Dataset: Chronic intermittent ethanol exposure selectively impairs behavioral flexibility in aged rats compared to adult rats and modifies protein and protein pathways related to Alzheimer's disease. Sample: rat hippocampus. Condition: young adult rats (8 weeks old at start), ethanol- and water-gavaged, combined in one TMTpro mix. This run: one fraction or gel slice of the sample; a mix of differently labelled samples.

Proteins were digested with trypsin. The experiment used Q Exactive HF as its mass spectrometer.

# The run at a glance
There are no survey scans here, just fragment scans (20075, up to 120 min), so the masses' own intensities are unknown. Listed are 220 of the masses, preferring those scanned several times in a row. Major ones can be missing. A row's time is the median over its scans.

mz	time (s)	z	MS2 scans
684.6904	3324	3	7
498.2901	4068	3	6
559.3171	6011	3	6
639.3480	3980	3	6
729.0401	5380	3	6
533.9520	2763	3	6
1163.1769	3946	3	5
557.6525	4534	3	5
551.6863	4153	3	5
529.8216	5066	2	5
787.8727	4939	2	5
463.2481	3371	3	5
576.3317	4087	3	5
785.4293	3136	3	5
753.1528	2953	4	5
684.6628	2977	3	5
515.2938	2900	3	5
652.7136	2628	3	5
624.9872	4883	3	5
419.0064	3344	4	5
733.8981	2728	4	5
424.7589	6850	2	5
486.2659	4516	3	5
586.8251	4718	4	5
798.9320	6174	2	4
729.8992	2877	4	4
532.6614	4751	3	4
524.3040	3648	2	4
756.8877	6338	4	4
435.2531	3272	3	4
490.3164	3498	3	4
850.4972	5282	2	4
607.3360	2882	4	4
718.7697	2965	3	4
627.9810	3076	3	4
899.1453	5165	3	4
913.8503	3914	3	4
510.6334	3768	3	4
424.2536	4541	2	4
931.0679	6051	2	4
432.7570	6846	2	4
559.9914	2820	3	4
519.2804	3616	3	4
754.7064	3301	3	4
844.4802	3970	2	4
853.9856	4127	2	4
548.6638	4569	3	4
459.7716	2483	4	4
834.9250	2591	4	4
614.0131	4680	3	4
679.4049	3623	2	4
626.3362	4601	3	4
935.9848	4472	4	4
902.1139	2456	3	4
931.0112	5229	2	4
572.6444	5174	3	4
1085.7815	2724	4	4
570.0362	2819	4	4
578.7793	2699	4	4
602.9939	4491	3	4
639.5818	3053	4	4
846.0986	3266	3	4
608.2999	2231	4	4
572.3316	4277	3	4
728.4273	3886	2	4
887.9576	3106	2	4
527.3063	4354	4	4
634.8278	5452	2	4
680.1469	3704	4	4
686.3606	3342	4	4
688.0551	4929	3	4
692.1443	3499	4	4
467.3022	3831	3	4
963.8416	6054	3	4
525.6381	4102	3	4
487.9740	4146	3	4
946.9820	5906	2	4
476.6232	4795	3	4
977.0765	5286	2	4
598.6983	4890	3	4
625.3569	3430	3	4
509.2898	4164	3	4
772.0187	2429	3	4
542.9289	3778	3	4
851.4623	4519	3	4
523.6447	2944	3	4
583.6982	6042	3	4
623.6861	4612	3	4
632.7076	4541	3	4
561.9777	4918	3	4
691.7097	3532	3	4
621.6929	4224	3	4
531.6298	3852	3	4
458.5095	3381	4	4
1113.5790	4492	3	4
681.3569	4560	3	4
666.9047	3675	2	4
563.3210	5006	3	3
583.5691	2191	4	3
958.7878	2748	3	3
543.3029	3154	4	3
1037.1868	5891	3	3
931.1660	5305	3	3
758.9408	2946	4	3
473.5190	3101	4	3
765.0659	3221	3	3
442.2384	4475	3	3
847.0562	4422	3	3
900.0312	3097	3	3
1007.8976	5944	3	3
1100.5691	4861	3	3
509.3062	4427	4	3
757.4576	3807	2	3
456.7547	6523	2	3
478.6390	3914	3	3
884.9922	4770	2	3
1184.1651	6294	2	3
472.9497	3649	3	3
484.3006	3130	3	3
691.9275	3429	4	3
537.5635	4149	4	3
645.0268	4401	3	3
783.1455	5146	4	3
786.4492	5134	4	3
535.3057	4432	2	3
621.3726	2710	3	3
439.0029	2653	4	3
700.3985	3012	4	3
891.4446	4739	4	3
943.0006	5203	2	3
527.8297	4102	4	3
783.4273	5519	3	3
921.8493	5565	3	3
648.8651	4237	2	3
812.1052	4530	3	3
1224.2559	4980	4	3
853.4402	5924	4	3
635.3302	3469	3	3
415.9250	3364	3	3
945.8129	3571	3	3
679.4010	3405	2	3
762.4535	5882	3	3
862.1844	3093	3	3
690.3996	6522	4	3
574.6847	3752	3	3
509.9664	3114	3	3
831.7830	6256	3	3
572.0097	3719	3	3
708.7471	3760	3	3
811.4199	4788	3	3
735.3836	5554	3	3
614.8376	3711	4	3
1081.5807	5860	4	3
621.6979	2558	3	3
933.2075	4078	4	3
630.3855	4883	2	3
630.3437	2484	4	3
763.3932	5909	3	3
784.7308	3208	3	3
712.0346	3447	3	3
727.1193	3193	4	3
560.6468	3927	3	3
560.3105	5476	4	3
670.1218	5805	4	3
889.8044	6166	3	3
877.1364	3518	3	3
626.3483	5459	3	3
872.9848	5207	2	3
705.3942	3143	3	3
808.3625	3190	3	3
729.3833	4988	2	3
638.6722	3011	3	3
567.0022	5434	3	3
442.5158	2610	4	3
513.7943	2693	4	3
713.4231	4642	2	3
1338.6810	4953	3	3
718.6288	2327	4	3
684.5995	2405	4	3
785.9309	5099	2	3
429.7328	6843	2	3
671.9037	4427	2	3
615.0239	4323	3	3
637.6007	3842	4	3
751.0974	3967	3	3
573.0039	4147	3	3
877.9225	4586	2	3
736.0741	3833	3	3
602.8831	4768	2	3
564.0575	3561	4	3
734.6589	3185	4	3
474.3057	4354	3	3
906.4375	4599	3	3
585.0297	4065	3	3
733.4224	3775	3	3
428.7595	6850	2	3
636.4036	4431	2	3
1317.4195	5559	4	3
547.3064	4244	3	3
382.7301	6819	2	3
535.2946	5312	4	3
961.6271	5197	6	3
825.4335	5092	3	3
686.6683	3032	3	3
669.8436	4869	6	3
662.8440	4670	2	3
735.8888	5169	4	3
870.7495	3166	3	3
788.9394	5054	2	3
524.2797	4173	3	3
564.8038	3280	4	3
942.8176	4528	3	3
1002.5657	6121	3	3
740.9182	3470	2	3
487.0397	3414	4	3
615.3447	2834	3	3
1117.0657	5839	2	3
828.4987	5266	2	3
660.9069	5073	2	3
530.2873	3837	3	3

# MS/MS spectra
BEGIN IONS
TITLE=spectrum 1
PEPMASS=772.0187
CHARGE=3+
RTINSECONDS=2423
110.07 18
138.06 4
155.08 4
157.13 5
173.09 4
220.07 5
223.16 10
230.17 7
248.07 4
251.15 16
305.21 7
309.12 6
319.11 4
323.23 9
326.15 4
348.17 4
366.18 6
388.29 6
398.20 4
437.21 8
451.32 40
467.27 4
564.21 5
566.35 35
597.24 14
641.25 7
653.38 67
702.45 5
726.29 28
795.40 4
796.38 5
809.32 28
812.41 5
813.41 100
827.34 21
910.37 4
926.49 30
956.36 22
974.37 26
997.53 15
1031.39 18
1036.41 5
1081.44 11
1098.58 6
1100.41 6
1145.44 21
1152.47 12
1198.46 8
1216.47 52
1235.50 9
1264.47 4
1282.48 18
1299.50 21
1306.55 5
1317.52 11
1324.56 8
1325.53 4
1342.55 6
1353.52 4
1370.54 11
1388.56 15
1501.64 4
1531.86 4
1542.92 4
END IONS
Identified fragments: 451.32 -> y1 | 566.35 -> y2 | 653.38 -> y3 | 813.41 -> y4 | 926.49 -> y5 | 997.53 -> y6 | 1098.58 -> y7 | 251.15 -> b2 | 366.18 -> b3 | 437.21 -> b4 | 597.24 -> b5 | 726.29 -> b6 | 827.34 -> b7 | 974.37 -> b8 | 1031.39 -> b9 | 1145.44 -> b10 | 1216.47 -> b11 | 1317.52 -> b12 | 1388.56 -> b13 | 1501.64 -> b14 | 795.40 -> y4-H2O | 796.38 -> y4-NH3 | 398.20 -> y4-H2O²⁺ | 348.17 -> b3-H2O | 809.32 -> b7-H2O | 910.37 -> b8-CH4SO | 956.36 -> b8-H2O | 1081.44 -> b10-CH4SO | 564.21 -> b10-H2O²⁺ | 1152.47 -> b11-CH4SO | 1198.46 -> b11-H2O | 1299.50 -> b12-H2O | 1324.56 -> b13-CH4SO | 1370.54 -> b13-H2O | 223.16 -> a2 | 155.08 -> internal AT-H2O | 173.09 -> internal AT | 220.07 -> internal C(cam)S-CO | 248.07 -> internal C(cam)S | 319.11 -> internal M(ox)GN | 110.07 -> Imm-H | 305.21 -> cleaved tag
Peptide: HLDAC(cam)ETM(ox)GNATAIC(cam)SDK(tmtpro)
Estimated probability: 99%
Alternatives: n/a

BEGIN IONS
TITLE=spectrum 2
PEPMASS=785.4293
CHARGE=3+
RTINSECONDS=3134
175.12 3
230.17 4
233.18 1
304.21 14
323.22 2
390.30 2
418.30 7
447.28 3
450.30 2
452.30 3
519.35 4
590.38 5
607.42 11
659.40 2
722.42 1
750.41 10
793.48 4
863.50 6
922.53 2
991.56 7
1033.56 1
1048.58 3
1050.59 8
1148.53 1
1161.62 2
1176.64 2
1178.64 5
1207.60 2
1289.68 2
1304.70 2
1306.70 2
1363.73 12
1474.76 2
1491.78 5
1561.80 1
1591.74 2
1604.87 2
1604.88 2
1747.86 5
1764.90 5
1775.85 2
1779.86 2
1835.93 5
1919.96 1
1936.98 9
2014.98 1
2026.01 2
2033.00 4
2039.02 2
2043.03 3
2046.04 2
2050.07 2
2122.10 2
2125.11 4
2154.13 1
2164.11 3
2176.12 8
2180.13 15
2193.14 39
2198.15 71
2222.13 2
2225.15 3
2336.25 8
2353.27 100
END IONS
Identified fragments: 175.12 -> y1 | 607.42 -> y2 | 304.21 -> y2²⁺ | 793.48 -> y4 | 922.53 -> y5 | 1050.59 -> y7 | 1178.64 -> y8 | 1306.70 -> y9 | 1363.73 -> y10 | 1491.78 -> y11 | 1604.87 -> y12 | 1764.90 -> y13 | 1835.93 -> y14 | 1936.98 -> y15 | 418.30 -> b1 | 519.35 -> b2 | 590.38 -> b3 | 750.41 -> b4 | 863.50 -> b5 | 991.56 -> b6 | 1048.58 -> b7 | 1176.64 -> b8 | 1304.70 -> b9 | 1561.80 -> b12 | 1747.86 -> b14 | 1033.56 -> y7-NH3 | 1161.62 -> y8-NH3 | 1289.68 -> y9-NH3 | 1474.76 -> y11-NH3 | 1919.96 -> y15-NH3 | 390.30 -> a1 | 722.42 -> a4
Peptide: (tmtpro)-LTAC(cam)LQGQQGAEADK(tmtpro)R
Estimated probability: 99%
Alternatives: n/a

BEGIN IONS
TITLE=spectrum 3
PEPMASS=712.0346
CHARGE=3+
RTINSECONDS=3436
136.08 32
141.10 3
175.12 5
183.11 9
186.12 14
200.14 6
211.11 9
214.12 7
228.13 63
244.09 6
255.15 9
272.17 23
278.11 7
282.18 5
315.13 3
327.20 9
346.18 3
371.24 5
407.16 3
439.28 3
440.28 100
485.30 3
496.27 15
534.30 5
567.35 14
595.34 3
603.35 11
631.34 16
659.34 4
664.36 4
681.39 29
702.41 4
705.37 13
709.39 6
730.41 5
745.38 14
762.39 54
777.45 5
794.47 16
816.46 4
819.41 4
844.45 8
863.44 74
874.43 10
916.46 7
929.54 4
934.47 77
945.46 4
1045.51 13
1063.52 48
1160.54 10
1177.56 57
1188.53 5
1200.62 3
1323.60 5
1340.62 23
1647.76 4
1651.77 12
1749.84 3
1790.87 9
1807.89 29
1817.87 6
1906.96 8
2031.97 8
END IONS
Identified fragments: 175.12 -> y1 | 272.17 -> y2 | 371.24 -> y3 | 186.12 -> y3²⁺ | 534.30 -> y4 | 705.37 -> y6 | 762.39 -> y7 | 863.44 -> y8 | 934.47 -> y9 | 1063.52 -> y10 | 1177.56 -> y11 | 1340.62 -> y12 | 794.47 -> b4 | 1200.62 -> b7 | 255.15 -> y2-NH3 | 916.46 -> y9-H2O | 1045.51 -> y10-H2O | 1160.54 -> y11-NH3 | 1323.60 -> y12-NH3 | 777.45 -> b4-NH3 | 214.12 -> internal NV | 244.09 -> internal NE | 278.11 -> internal YN | 315.13 -> internal NEA | 407.16 -> internal YNE | 136.08 -> Imm-Y
Peptide: (tmtpro)-INVYYNEATGGNYVPR
Estimated probability: 99%
Alternatives: n/a

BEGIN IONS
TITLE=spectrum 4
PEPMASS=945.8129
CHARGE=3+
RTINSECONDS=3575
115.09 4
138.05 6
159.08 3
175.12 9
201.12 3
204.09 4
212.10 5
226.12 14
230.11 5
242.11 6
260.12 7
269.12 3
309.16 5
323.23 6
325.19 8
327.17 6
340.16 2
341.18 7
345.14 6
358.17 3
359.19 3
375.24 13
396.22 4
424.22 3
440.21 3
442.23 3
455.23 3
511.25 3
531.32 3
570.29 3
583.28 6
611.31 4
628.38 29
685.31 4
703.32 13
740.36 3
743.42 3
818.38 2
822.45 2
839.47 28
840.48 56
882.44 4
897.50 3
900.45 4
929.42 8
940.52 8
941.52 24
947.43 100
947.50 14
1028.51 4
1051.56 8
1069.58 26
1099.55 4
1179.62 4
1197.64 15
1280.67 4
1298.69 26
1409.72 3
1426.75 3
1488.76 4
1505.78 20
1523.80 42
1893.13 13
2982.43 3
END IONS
Identified fragments: 175.12 -> y1 | 375.24 -> y3 | 531.32 -> y5 | 628.38 -> y6 | 839.47 -> y8 | 940.52 -> y9 | 159.08 -> b2 | 260.12 -> b3 | 359.19 -> b4 | 703.32 -> b7 | 822.45 -> y8-NH3 | 1051.56 -> y10-NH3 | 1179.62 -> y11-NH3 | 242.11 -> b3-H2O | 341.18 -> b4-H2O | 442.23 -> b5-H2O | 570.29 -> b6-H2O | 685.31 -> b7-H2O | 269.12 -> internal NPG | 309.16 -> internal PNP | 325.19 -> internal PVQ | 327.17 -> internal PQT | 340.16 -> internal QTQ-H2O | 345.14 -> internal TQD | 358.17 -> internal QTQ | 396.22 -> internal PVQA | 440.21 -> internal QDPV | 455.23 -> internal QPQT | 583.28 -> internal PQTQQ | 611.31 -> internal PVQASQ
Peptide: TGTVTQDPVQASQPQTQQTPNPGVSLR
Estimated probability: 90%
Alternatives: n/a

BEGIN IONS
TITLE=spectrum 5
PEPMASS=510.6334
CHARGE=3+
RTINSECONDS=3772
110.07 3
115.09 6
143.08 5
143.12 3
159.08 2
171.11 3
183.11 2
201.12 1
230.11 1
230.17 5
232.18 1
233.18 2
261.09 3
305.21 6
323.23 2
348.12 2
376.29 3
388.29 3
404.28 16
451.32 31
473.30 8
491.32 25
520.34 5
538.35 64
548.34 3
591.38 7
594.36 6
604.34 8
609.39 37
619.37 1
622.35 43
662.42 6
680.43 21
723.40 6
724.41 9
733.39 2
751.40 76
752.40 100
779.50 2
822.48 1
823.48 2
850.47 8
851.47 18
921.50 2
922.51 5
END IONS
Identified fragments: 451.32 -> y1 | 538.35 -> y2 | 609.39 -> y3 | 680.43 -> y4 | 779.50 -> y5 | 404.28 -> b1 | 491.32 -> b2 | 622.35 -> b3 | 751.40 -> b4 | 850.47 -> b5 | 921.50 -> b6 | 520.34 -> y2-H2O | 591.38 -> y3-H2O | 662.42 -> y4-H2O | 473.30 -> b2-H2O | 604.34 -> b3-H2O | 733.39 -> b4-H2O | 376.29 -> a1 | 594.36 -> a3 | 723.40 -> a4 | 822.48 -> a5 | 115.09 -> internal AA-CO | 143.08 -> internal AA | 143.12 -> internal VA-CO | 159.08 -> internal AS | 171.11 -> internal VA | 230.11 -> internal AAS | 261.09 -> internal ME | 348.12 -> internal SME | 305.21 -> cleaved tag
Peptide: (tmtpro)-VSMEVAASK(tmtpro)
Estimated probability: 99%
Alternatives: n/a

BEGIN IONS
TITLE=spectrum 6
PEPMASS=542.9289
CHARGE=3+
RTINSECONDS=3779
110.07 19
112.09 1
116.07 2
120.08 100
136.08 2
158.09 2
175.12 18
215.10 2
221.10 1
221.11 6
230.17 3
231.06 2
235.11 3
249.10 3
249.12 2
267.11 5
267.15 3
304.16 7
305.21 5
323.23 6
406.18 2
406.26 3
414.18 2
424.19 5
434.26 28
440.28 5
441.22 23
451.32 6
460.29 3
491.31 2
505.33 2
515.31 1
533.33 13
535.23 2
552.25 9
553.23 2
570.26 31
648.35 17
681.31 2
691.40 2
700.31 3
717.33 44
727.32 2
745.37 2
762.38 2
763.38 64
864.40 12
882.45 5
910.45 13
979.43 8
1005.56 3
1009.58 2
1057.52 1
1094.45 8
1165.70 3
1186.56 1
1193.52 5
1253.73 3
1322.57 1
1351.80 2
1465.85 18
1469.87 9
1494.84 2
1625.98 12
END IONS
Identified fragments: 175.12 -> y1 | 304.16 -> y2 | 441.22 -> y3 | 221.11 -> y3²⁺ | 570.26 -> y4 | 717.33 -> y5 | 864.40 -> y6 | 979.43 -> y7 | 1094.45 -> y8 | 1193.52 -> y9 | 434.26 -> b1 | 533.33 -> b2 | 648.35 -> b3 | 763.38 -> b4 | 910.45 -> b5 | 1057.52 -> b6 | 1186.56 -> b7 | 158.09 -> y1-NH3 | 424.19 -> y3-NH3 | 552.25 -> y4-H2O | 553.23 -> y4-NH3 | 700.31 -> y5-NH3 | 515.31 -> b2-H2O | 745.37 -> b4-H2O | 406.26 -> a1 | 505.33 -> a2 | 882.45 -> a5 | 215.10 -> internal VD | 231.06 -> internal DD | 249.10 -> internal EH-H2O | 267.11 -> internal EH | 414.18 -> internal FEH | 110.07 -> Imm-H | 112.09 -> Imm-R-NH3 | 120.08 -> Imm-F | 305.21 -> cleaved tag
Peptide: (tmtpro)-EVDDFFEHER
Estimated probability: 99%
Alternatives: n/a

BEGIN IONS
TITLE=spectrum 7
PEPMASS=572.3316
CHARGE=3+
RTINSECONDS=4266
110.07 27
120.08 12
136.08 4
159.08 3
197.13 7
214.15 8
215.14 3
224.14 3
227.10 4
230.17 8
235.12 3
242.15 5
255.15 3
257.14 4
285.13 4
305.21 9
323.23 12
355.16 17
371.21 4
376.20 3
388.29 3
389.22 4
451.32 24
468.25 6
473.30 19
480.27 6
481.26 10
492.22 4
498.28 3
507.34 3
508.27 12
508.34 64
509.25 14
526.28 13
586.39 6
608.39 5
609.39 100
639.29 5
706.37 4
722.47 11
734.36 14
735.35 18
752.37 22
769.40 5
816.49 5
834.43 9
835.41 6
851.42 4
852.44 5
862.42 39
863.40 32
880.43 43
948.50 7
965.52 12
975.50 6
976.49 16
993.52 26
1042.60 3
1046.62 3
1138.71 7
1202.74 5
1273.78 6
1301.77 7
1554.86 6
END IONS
Identified fragments: 451.32 -> y1 | 508.34 -> y2 | 609.39 -> y3 | 722.47 -> y4 | 242.15 -> b2 | 389.22 -> b3 | 526.28 -> b4 | 752.37 -> b6 | 880.43 -> b7 | 993.52 -> b8 | 473.30 -> y6-H2O²⁺ | 224.14 -> b2-H2O | 371.21 -> b3-H2O | 508.27 -> b4-H2O | 509.25 -> b4-NH3 | 734.36 -> b6-H2O | 735.35 -> b6-NH3 | 862.42 -> b7-H2O | 863.40 -> b7-NH3 | 975.50 -> b8-H2O | 976.49 -> b8-NH3 | 214.15 -> a2 | 498.28 -> a4 | 852.44 -> a7 | 965.52 -> a8 | 159.08 -> internal TG | 197.13 -> internal IT-H2O | 215.14 -> internal IT | 227.10 -> internal PE | 235.12 -> internal HP | 257.14 -> internal FH-CO | 285.13 -> internal FH | 355.16 -> internal PEQ | 468.25 -> internal PEQL | 492.22 -> internal HPEQ | 110.07 -> Imm-H | 120.08 -> Imm-F | 305.21 -> cleaved tag
Peptide: QLFHPEQLITGK(tmtpro)
Estimated probability: 99%
Alternatives: n/a

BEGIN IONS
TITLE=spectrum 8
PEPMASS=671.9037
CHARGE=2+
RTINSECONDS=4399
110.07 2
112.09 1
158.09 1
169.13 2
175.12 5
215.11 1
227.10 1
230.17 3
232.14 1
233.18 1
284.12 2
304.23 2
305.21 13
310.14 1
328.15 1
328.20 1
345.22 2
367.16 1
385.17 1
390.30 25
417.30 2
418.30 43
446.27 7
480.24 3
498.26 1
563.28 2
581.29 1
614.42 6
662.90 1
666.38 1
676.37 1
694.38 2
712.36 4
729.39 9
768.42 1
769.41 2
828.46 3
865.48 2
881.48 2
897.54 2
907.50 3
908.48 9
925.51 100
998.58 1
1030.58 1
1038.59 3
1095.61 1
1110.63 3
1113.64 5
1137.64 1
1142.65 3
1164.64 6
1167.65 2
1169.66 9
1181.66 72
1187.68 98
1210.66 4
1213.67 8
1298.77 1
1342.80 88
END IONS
Identified fragments: 175.12 -> y1 | 232.14 -> y2 | 345.22 -> y3 | 446.27 -> y4 | 729.39 -> y7 | 828.46 -> y8 | 925.51 -> y9 | 418.30 -> b1 | 614.42 -> b3 | 897.54 -> b6 | 998.58 -> b7 | 158.09 -> y1-NH3 | 215.11 -> y2-NH3 | 328.20 -> y3-NH3 | 712.36 -> y7-NH3 | 907.50 -> y9-H2O | 908.48 -> y9-NH3 | 390.30 -> a1 | 662.90 -> parent-H2O²⁺ | 1342.80 -> parent | 284.12 -> internal GPE | 310.14 -> internal PET-H2O | 328.15 -> internal PET | 385.17 -> internal GPET | 480.24 -> internal PVGPE | 498.26 -> internal PETLG | 581.29 -> internal PVGPET | 112.09 -> Imm-R-NH3 | 305.21 -> cleaved tag
Peptide: (tmtpro)-IPVGPETLGR
Estimated probability: 99%
Alternatives: n/a

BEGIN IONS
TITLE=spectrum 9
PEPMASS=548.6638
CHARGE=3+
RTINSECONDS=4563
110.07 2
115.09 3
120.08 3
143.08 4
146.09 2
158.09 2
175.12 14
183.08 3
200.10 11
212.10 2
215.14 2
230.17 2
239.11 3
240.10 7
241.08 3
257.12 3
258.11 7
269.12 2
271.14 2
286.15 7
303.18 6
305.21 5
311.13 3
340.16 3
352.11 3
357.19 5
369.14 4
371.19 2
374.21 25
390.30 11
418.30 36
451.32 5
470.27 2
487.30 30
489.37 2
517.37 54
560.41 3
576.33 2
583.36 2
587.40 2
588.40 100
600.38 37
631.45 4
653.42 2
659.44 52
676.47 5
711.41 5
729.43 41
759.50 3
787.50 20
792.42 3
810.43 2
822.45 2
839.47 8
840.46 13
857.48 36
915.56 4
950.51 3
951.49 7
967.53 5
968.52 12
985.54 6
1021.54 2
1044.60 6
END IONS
Identified fragments: 175.12 -> y1 | 303.18 -> y2 | 374.21 -> y3 | 487.30 -> y4 | 600.38 -> y5 | 729.43 -> y6 | 857.48 -> y7 | 985.54 -> y8 | 418.30 -> b1 | 517.37 -> b2 | 588.40 -> b3 | 659.44 -> b4 | 787.50 -> b5 | 915.56 -> b6 | 1044.60 -> b7 | 158.09 -> y1-NH3 | 286.15 -> y2-NH3 | 357.19 -> y3-NH3 | 470.27 -> y4-NH3 | 583.36 -> y5-NH3 | 711.41 -> y6-H2O | 839.47 -> y7-H2O | 840.46 -> y7-NH3 | 967.53 -> y8-H2O | 968.52 -> y8-NH3 | 390.30 -> a1 | 489.37 -> a2 | 560.41 -> a3 | 631.45 -> a4 | 759.50 -> a5 | 115.09 -> internal AA-CO | 143.08 -> internal AA | 200.10 -> internal AQ | 240.10 -> internal QE-H2O | 257.12 -> internal QQ | 258.11 -> internal QE | 271.14 -> internal AAQ | 371.19 -> internal QEL | 305.21 -> cleaved tag
Peptide: (tmtpro)-IVAAQQELLAQR
Estimated probability: 99%
Alternatives: n/a

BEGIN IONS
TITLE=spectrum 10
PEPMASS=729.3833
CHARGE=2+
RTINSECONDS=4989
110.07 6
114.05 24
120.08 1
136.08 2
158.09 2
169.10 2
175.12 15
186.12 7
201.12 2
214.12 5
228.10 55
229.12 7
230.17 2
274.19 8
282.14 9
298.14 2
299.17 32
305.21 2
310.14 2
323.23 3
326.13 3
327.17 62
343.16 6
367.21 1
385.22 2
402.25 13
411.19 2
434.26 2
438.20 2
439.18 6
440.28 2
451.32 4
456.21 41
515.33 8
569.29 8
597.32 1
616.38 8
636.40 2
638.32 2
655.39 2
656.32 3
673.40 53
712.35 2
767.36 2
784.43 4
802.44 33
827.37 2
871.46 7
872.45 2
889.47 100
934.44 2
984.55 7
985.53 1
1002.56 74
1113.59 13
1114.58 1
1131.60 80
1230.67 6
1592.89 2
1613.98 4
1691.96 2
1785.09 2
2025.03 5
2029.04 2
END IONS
Identified fragments: 175.12 -> y1 | 274.19 -> y2 | 402.25 -> y3 | 515.33 -> y4 | 616.38 -> y5 | 673.40 -> y6 | 802.44 -> y7 | 889.47 -> y8 | 1002.56 -> y9 | 1131.60 -> y10 | 1230.67 -> y11 | 114.05 -> b1 | 228.10 -> b2 | 327.17 -> b3 | 456.21 -> b4 | 569.29 -> b5 | 656.32 -> b6 | 158.09 -> y1-NH3 | 385.22 -> y3-NH3 | 655.39 -> y6-H2O | 784.43 -> y7-H2O | 871.46 -> y8-H2O | 872.45 -> y8-NH3 | 984.55 -> y9-H2O | 985.53 -> y9-NH3 | 1113.59 -> y10-H2O | 1114.58 -> y10-NH3 | 310.14 -> b3-NH3 | 438.20 -> b4-H2O | 439.18 -> b4-NH3 | 638.32 -> b6-H2O | 767.36 -> b7-H2O | 299.17 -> a3 | 186.12 -> internal NV-CO | 201.12 -> internal LS | 214.12 -> internal NV | 229.12 -> internal VE | 343.16 -> internal NVE
Peptide: (ac)-ANVELSEGTIQVR
Estimated probability: 99%
Alternatives: n/a
Probable second peptide in the scan: (tmtpro)-EYDDNGEGITIFRPLHLANK(tmtpro) (4+), giving 451.32 -> y1 | 597.32 -> b2 | 636.40 -> y3 | 712.35 -> b3 | 827.37 -> b4 | 1613.98 -> y11 | 2025.03 -> b15

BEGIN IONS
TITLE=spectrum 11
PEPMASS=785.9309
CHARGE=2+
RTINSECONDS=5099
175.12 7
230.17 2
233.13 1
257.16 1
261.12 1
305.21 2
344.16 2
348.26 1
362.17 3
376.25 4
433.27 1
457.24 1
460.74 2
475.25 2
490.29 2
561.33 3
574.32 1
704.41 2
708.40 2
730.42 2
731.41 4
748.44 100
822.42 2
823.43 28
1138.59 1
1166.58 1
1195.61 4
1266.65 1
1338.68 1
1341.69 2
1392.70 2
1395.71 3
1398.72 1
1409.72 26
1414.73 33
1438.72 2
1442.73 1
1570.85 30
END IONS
Identified fragments: 175.12 -> y1 | 748.44 -> y6 | 1138.59 -> y10 | 1195.61 -> y11 | 376.25 -> b1 | 433.27 -> b2 | 490.29 -> b3 | 561.33 -> b4 | 708.40 -> b5 | 823.43 -> b6 | 257.16 -> y2-NH3 | 730.42 -> y6-H2O | 731.41 -> y6-NH3 | 1166.58 -> b9-H2O | 348.26 -> a1 | 1570.85 -> parent | 233.13 -> internal PY-CO | 261.12 -> internal PY | 344.16 -> internal PYT-H2O | 362.17 -> internal PYT | 475.25 -> internal PYTL | 574.32 -> internal PYTLV | 305.21 -> cleaved tag
Peptide: (tmtpro)-AGGAFDPYTLVR
Estimated probability: 99%
Alternatives: n/a

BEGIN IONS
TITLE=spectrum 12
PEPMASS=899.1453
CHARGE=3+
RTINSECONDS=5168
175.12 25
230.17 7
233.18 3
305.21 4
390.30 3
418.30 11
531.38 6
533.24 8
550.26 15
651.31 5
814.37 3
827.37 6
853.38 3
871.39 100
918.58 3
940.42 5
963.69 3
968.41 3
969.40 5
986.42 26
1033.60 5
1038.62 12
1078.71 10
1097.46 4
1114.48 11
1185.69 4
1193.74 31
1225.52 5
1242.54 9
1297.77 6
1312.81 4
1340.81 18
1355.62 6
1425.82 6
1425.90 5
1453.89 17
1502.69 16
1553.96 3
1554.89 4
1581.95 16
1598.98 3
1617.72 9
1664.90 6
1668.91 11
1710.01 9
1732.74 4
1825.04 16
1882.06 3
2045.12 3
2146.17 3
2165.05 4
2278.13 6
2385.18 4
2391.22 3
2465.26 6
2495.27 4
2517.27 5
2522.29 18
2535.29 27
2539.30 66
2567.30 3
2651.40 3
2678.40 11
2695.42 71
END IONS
Identified fragments: 175.12 -> y1 | 550.26 -> y4 | 651.31 -> y5 | 814.37 -> y6 | 871.39 -> y7 | 986.42 -> y8 | 1114.48 -> y9 | 1242.54 -> y10 | 1355.62 -> y11 | 1502.69 -> y12 | 1617.72 -> y13 | 1732.74 -> y14 | 2165.05 -> y15 | 2278.13 -> y16 | 418.30 -> b1 | 531.38 -> b2 | 963.69 -> b3 | 1078.71 -> b4 | 1193.74 -> b5 | 1340.81 -> b6 | 1453.89 -> b7 | 1581.95 -> b8 | 1710.01 -> b9 | 1825.04 -> b10 | 1882.06 -> b11 | 2045.12 -> b12 | 2146.17 -> b13 | 533.24 -> y4-NH3 | 853.38 -> y7-H2O | 968.41 -> y8-H2O | 969.40 -> y8-NH3 | 1097.46 -> y9-NH3 | 1225.52 -> y10-NH3 | 390.30 -> a1 | 1312.81 -> a6 | 1425.90 -> a7 | 1553.96 -> a8 | 2695.42 -> parent | 305.21 -> cleaved tag
Peptide: (tmtpro)-LIK(tmtpro)DDFLQQN(deam)GYTPYDR
Estimated probability: 99%
Alternatives: n/a

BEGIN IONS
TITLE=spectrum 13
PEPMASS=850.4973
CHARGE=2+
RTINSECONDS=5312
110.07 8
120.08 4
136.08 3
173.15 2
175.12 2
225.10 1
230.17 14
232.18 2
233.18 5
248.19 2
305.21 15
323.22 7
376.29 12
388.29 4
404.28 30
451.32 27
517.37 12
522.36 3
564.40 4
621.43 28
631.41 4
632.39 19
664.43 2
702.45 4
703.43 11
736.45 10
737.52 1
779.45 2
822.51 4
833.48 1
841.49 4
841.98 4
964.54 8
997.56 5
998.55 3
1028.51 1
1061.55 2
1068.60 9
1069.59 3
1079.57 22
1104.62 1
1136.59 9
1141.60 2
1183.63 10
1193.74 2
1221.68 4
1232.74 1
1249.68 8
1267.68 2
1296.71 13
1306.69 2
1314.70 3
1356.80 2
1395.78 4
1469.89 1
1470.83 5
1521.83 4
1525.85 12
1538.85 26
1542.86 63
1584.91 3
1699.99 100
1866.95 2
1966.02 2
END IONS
Identified fragments: 451.32 -> y1 | 564.40 -> y2 | 621.43 -> y3 | 736.45 -> y4 | 998.55 -> y6 | 1069.59 -> y7 | 1183.63 -> y8 | 1296.71 -> y9 | 404.28 -> b1 | 517.37 -> b2 | 631.41 -> b3 | 702.45 -> b4 | 964.54 -> b6 | 1079.57 -> b7 | 1136.59 -> b8 | 1249.68 -> b9 | 833.48 -> y5-H2O | 376.29 -> a1 | 1221.68 -> a9 | 841.49 -> parent-H2O²⁺ | 841.98 -> parent-NH3²⁺ | 1699.99 -> parent | 120.08 -> Imm-F | 305.21 -> cleaved tag
Peptide: (tmtpro)-VINAFDDGLK(tmtpro)
Estimated probability: 99%
Alternatives: n/a

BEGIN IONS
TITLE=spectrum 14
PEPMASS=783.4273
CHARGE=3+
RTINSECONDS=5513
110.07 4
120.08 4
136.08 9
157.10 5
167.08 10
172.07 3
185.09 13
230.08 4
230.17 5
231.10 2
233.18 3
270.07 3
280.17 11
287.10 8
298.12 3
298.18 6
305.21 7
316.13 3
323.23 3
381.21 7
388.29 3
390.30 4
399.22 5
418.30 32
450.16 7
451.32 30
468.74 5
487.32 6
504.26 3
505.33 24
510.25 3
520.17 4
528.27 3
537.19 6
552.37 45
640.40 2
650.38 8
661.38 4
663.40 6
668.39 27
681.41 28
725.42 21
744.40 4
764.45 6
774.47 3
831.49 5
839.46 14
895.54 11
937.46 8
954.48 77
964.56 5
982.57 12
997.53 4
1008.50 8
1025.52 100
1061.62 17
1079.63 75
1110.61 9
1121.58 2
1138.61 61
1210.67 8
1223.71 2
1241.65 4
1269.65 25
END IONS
Identified fragments: 451.32 -> y1 | 552.37 -> y2 | 681.41 -> y3 | 895.54 -> y5 | 982.57 -> y6 | 1079.63 -> y7 | 1210.67 -> y8 | 418.30 -> b1 | 505.33 -> b2 | 668.39 -> b3 | 725.42 -> b4 | 839.46 -> b5 | 954.48 -> b6 | 1025.52 -> b7 | 1138.61 -> b8 | 1269.65 -> b9 | 663.40 -> y3-H2O | 764.45 -> y4-H2O | 964.56 -> y6-H2O | 1061.62 -> y7-H2O | 487.32 -> b2-H2O | 650.38 -> b3-H2O | 937.46 -> b6-NH3 | 1008.50 -> b7-NH3 | 1121.58 -> b8-NH3 | 390.30 -> a1 | 640.40 -> a3 | 997.53 -> a7 | 1110.61 -> a8 | 1241.65 -> a9 | 157.10 -> internal PS-CO | 167.08 -> internal PS-H2O | 172.07 -> internal GN | 185.09 -> internal PS | 230.08 -> internal ND | 231.10 -> internal TE | 280.17 -> internal PSL-H2O | 287.10 -> internal GND | 298.12 -> internal MPS-H2O | 298.18 -> internal PSL | 316.13 -> internal MPS | 399.22 -> internal PSLT | 450.16 -> internal YGND | 528.27 -> internal PSLTE | 136.08 -> Imm-Y | 305.21 -> cleaved tag
Peptide: (tmtpro)-ISYGNDALMPSLTETK(tmtpro)
Estimated probability: 99%
Alternatives: n/a

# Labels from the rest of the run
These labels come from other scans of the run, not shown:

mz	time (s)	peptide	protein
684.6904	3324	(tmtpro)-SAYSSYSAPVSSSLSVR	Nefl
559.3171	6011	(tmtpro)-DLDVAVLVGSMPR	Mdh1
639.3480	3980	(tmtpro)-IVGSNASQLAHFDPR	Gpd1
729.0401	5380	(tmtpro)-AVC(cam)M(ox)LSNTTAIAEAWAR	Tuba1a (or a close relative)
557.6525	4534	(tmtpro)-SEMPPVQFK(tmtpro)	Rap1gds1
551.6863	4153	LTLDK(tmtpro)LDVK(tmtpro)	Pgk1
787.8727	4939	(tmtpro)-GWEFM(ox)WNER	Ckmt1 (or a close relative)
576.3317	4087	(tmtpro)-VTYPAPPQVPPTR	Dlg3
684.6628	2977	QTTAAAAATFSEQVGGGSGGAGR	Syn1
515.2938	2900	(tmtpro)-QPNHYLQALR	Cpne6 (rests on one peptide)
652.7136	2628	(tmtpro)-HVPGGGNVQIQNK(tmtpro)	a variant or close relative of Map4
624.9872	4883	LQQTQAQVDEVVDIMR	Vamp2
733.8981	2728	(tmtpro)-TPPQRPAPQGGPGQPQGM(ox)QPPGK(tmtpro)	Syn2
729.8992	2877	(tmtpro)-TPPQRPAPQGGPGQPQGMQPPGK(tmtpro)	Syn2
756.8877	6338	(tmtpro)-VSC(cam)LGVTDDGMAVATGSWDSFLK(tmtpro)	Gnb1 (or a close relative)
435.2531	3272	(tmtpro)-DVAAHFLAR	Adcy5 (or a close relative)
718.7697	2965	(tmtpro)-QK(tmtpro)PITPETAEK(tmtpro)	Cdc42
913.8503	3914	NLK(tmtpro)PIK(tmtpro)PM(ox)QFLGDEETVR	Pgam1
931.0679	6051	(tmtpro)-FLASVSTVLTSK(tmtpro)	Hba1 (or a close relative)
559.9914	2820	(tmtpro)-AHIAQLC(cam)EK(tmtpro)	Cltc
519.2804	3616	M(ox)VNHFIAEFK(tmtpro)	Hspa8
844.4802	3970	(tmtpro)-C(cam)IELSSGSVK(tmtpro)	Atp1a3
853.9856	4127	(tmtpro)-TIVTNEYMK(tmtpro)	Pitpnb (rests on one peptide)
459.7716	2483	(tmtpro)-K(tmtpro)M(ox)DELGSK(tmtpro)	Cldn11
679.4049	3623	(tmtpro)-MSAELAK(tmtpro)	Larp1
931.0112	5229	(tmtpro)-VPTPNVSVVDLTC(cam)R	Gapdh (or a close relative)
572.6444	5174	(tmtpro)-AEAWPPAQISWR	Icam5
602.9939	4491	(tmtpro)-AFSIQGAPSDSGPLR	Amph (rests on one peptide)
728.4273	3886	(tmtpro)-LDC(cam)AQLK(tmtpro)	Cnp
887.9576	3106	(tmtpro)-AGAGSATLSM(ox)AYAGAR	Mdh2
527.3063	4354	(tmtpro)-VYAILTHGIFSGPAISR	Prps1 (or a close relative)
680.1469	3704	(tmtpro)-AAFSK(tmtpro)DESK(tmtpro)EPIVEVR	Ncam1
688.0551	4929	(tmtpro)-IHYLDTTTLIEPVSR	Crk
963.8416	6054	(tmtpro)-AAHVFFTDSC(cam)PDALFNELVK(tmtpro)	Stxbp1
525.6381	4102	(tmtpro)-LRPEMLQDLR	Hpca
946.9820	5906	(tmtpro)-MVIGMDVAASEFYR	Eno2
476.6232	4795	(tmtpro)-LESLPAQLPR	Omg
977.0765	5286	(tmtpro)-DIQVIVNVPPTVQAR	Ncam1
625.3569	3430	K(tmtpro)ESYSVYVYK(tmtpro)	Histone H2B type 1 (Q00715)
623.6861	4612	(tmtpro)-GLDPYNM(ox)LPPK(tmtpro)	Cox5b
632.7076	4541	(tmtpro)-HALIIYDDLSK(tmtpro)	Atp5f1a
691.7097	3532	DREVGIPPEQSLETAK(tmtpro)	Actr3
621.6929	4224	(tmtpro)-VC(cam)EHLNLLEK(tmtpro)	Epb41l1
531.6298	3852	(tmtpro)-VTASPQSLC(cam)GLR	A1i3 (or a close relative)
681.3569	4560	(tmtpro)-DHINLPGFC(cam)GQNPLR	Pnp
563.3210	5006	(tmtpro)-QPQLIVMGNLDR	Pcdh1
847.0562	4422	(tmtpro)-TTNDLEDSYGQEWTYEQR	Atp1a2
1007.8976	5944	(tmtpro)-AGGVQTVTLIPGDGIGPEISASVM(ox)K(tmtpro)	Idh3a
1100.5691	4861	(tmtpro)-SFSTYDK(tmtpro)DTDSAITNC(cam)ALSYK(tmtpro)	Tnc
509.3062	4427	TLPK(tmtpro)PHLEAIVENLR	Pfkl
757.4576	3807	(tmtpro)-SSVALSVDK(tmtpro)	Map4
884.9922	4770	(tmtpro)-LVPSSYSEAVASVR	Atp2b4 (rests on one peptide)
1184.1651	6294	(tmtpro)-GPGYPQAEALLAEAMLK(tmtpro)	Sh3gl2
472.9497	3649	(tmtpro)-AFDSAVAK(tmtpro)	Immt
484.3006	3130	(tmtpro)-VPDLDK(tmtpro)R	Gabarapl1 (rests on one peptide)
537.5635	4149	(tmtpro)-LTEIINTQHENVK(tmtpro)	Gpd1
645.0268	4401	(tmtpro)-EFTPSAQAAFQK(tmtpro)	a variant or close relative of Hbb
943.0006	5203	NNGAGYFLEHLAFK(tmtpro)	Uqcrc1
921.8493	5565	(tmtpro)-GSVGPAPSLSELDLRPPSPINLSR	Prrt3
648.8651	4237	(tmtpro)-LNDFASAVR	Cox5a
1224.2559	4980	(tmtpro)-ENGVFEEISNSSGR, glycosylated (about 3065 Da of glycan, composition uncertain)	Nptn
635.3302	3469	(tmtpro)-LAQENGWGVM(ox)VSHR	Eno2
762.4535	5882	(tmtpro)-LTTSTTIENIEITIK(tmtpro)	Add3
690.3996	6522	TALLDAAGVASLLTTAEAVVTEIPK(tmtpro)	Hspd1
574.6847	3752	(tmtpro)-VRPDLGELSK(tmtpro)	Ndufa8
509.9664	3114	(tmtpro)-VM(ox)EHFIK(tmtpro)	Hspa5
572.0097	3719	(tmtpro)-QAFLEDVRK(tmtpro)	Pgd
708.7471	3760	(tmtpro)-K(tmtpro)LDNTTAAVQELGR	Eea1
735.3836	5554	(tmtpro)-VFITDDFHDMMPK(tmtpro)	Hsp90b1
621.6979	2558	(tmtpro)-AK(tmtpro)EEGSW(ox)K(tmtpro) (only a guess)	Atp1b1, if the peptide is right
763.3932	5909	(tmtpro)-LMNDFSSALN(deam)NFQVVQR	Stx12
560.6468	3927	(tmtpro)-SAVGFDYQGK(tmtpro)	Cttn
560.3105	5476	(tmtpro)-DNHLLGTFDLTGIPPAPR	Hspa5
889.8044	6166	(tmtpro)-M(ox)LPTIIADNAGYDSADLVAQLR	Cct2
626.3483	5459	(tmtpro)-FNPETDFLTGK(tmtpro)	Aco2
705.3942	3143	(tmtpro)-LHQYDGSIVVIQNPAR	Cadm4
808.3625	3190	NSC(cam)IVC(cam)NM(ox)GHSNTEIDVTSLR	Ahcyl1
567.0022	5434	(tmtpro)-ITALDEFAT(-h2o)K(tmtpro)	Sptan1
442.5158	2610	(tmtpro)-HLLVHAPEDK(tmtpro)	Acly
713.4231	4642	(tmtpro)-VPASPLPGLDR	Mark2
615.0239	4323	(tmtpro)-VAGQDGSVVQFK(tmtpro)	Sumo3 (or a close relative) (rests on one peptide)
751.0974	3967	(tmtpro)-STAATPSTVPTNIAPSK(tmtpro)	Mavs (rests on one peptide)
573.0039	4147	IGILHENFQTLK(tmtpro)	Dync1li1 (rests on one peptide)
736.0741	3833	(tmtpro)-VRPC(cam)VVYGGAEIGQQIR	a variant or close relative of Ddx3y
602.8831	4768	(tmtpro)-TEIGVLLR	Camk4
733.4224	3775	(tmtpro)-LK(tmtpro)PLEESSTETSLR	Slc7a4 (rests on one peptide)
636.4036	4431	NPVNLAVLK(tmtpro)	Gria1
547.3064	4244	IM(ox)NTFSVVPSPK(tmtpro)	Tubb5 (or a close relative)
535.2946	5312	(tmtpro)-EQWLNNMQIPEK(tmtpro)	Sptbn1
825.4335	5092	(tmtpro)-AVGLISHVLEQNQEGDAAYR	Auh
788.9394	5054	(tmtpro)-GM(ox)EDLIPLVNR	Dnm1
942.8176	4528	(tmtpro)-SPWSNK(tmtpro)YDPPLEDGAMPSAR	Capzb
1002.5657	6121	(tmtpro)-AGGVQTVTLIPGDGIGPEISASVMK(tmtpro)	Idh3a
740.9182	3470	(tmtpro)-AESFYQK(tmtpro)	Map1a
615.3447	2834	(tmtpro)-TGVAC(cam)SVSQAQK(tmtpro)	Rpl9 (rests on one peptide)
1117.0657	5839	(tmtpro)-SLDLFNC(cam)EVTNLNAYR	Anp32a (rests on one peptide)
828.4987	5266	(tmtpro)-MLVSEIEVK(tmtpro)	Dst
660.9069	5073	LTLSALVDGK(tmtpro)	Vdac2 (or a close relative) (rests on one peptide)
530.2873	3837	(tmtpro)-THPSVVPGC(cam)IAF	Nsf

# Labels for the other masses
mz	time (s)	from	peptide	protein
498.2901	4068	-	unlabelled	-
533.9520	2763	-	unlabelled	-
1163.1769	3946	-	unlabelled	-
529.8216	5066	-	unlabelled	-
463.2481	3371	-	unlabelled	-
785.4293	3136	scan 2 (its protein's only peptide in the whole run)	(tmtpro)-LTAC(cam)LQGQQGAEADK(tmtpro)R	Arhgap44 (rests on one peptide)
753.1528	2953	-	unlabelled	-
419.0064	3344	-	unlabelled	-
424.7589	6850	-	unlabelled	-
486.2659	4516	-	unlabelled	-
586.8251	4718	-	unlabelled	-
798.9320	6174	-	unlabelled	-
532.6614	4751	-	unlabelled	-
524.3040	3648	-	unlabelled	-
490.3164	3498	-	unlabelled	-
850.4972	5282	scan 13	(tmtpro)-VINAFDDGLK(tmtpro)	Hbb (or a close relative)
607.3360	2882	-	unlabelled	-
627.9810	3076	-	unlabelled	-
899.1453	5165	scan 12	(tmtpro)-LIK(tmtpro)DDFLQQN(deam)GYTPYDR	Atp6v1a
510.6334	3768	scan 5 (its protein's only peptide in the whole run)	(tmtpro)-VSMEVAASK(tmtpro)	Agpat3 (rests on one peptide)
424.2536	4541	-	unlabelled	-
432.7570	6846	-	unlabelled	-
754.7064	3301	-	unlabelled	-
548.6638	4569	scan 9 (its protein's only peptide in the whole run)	(tmtpro)-IVAAQQELLAQR	Iqsec1 (rests on one peptide)
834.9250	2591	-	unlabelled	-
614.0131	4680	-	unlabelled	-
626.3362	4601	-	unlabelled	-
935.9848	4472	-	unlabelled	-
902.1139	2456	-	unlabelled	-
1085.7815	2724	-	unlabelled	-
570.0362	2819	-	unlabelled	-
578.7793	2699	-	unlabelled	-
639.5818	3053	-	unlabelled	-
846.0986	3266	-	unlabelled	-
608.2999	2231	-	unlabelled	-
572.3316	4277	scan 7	QLFHPEQLITGK(tmtpro)	Tuba1a (or a close relative)
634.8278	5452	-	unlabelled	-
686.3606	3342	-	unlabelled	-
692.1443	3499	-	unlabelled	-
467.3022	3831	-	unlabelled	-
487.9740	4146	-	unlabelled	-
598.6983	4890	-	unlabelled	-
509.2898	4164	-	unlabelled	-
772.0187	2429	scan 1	HLDAC(cam)ETM(ox)GNATAIC(cam)SDK(tmtpro)	Atp2b1 (or a close relative)
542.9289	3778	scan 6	(tmtpro)-EVDDFFEHER	Snx32
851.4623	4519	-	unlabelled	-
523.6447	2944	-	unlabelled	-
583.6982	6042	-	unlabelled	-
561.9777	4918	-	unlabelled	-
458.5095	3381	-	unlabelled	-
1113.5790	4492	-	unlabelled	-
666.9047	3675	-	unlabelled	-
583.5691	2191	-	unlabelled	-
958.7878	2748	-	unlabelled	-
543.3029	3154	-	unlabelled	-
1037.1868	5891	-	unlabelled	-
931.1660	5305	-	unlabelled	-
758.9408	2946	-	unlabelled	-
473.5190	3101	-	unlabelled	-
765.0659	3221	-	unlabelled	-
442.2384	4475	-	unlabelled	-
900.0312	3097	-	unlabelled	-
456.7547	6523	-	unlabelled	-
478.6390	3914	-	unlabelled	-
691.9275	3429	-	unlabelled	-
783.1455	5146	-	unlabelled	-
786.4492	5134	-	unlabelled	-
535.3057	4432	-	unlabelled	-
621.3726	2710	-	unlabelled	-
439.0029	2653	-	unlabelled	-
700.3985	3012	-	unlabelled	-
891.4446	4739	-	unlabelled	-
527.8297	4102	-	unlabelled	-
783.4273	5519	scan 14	(tmtpro)-ISYGNDALMPSLTETK(tmtpro)	App
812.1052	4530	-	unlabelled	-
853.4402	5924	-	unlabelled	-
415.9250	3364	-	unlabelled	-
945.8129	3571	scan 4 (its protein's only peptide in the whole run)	TGTVTQDPVQASQPQTQQTPNPGVSLR	Katnb1 (rests on one peptide)
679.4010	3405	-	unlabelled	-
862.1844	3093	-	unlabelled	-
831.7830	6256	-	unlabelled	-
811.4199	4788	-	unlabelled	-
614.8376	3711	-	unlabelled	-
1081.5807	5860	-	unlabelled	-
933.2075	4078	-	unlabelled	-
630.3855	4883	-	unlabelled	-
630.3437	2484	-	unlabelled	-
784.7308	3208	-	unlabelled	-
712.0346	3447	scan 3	(tmtpro)-INVYYNEATGGNYVPR	a variant or close relative of Tubb2a
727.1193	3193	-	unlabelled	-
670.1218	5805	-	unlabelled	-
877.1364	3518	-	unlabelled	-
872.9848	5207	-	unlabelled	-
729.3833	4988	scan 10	(ac)-ANVELSEGTIQVR	Abhd14b
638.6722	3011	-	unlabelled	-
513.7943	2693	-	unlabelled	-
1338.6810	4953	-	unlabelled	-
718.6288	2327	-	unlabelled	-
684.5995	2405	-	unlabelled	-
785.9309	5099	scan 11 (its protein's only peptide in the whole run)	(tmtpro)-AGGAFDPYTLVR	Syngr1 (rests on one peptide)
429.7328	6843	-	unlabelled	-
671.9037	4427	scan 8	(tmtpro)-IPVGPETLGR	Atp5f1b
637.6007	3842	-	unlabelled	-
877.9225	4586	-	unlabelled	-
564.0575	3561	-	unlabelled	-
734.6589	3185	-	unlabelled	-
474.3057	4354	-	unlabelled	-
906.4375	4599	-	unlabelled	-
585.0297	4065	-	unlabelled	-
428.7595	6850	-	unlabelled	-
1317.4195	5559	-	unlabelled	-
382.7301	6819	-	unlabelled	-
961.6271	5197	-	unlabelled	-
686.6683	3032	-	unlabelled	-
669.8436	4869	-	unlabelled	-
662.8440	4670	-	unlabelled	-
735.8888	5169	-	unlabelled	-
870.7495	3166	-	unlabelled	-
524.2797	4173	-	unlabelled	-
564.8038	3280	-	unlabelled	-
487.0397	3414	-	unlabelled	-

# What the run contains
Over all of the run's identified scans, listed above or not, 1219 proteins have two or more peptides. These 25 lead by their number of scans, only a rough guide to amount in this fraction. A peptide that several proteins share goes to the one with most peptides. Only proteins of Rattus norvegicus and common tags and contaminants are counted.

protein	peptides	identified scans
Tubulin alpha-1A chain (Tuba1a, P68370) (or a close relative)	21	56
Calmodulin-1 (Calm1, P0DP29)	8	52
Spectrin alpha chain, non-erythrocytic 1 (Sptan1, P16086)	33	47
Sodium/potassium-transporting ATPase subunit alpha-3 (Atp1a3, P06687)	23	47
Tubulin beta-2A chain (Tubb2a, P85108) (or a close relative)	20	45
Heat shock cognate 71 kDa protein (Hspa8, P63018)	16	44
Clathrin heavy chain 1 (Cltc, P11442)	25	43
Myelin basic protein (Mbp, P02688)	4	42
Spectrin beta chain (Sptbn1, A6JQC5)	28	41
Microtubule-associated protein 2 (Map2, P15146)	26	39
14-3-3 protein zeta/delta (Ywhaz, P63102)	8	38
Synapsin-2 (Syn2, Q63537)	9	36
Fructose-bisphosphate aldolase A (Aldoa, P05065)	9	35
Malate dehydrogenase, mitochondrial (Mdh2, P04636)	8	34
Pyruvate kinase PKM (Pkm, P11980)	14	33
Synapsin-1 (Syn1, P09951)	14	32
Glyceraldehyde-3-phosphate dehydrogenase (Gapdh, P04797)	15	31
Hexokinase-1 (Hk1, P05708)	15	31
Actin, cytoplasmic 1 (Actb, P60711) (or a close relative)	9	31
Alpha-enolase (Eno1, P04764)	7	31
Microtubule-associated protein 1B (Map1b, P15205)	22	30
Rab GDP dissociation inhibitor alpha (Gdi1, P50398)	11	30
Cytoplasmic dynein 1 heavy chain 1 (Dync1h1, P38650)	20	29
2',3'-cyclic-nucleotide 3'-phosphodiesterase (Cnp, P13233)	10	28
Hemoglobin subunit alpha-1/2 (Hba1, P01946)	4	28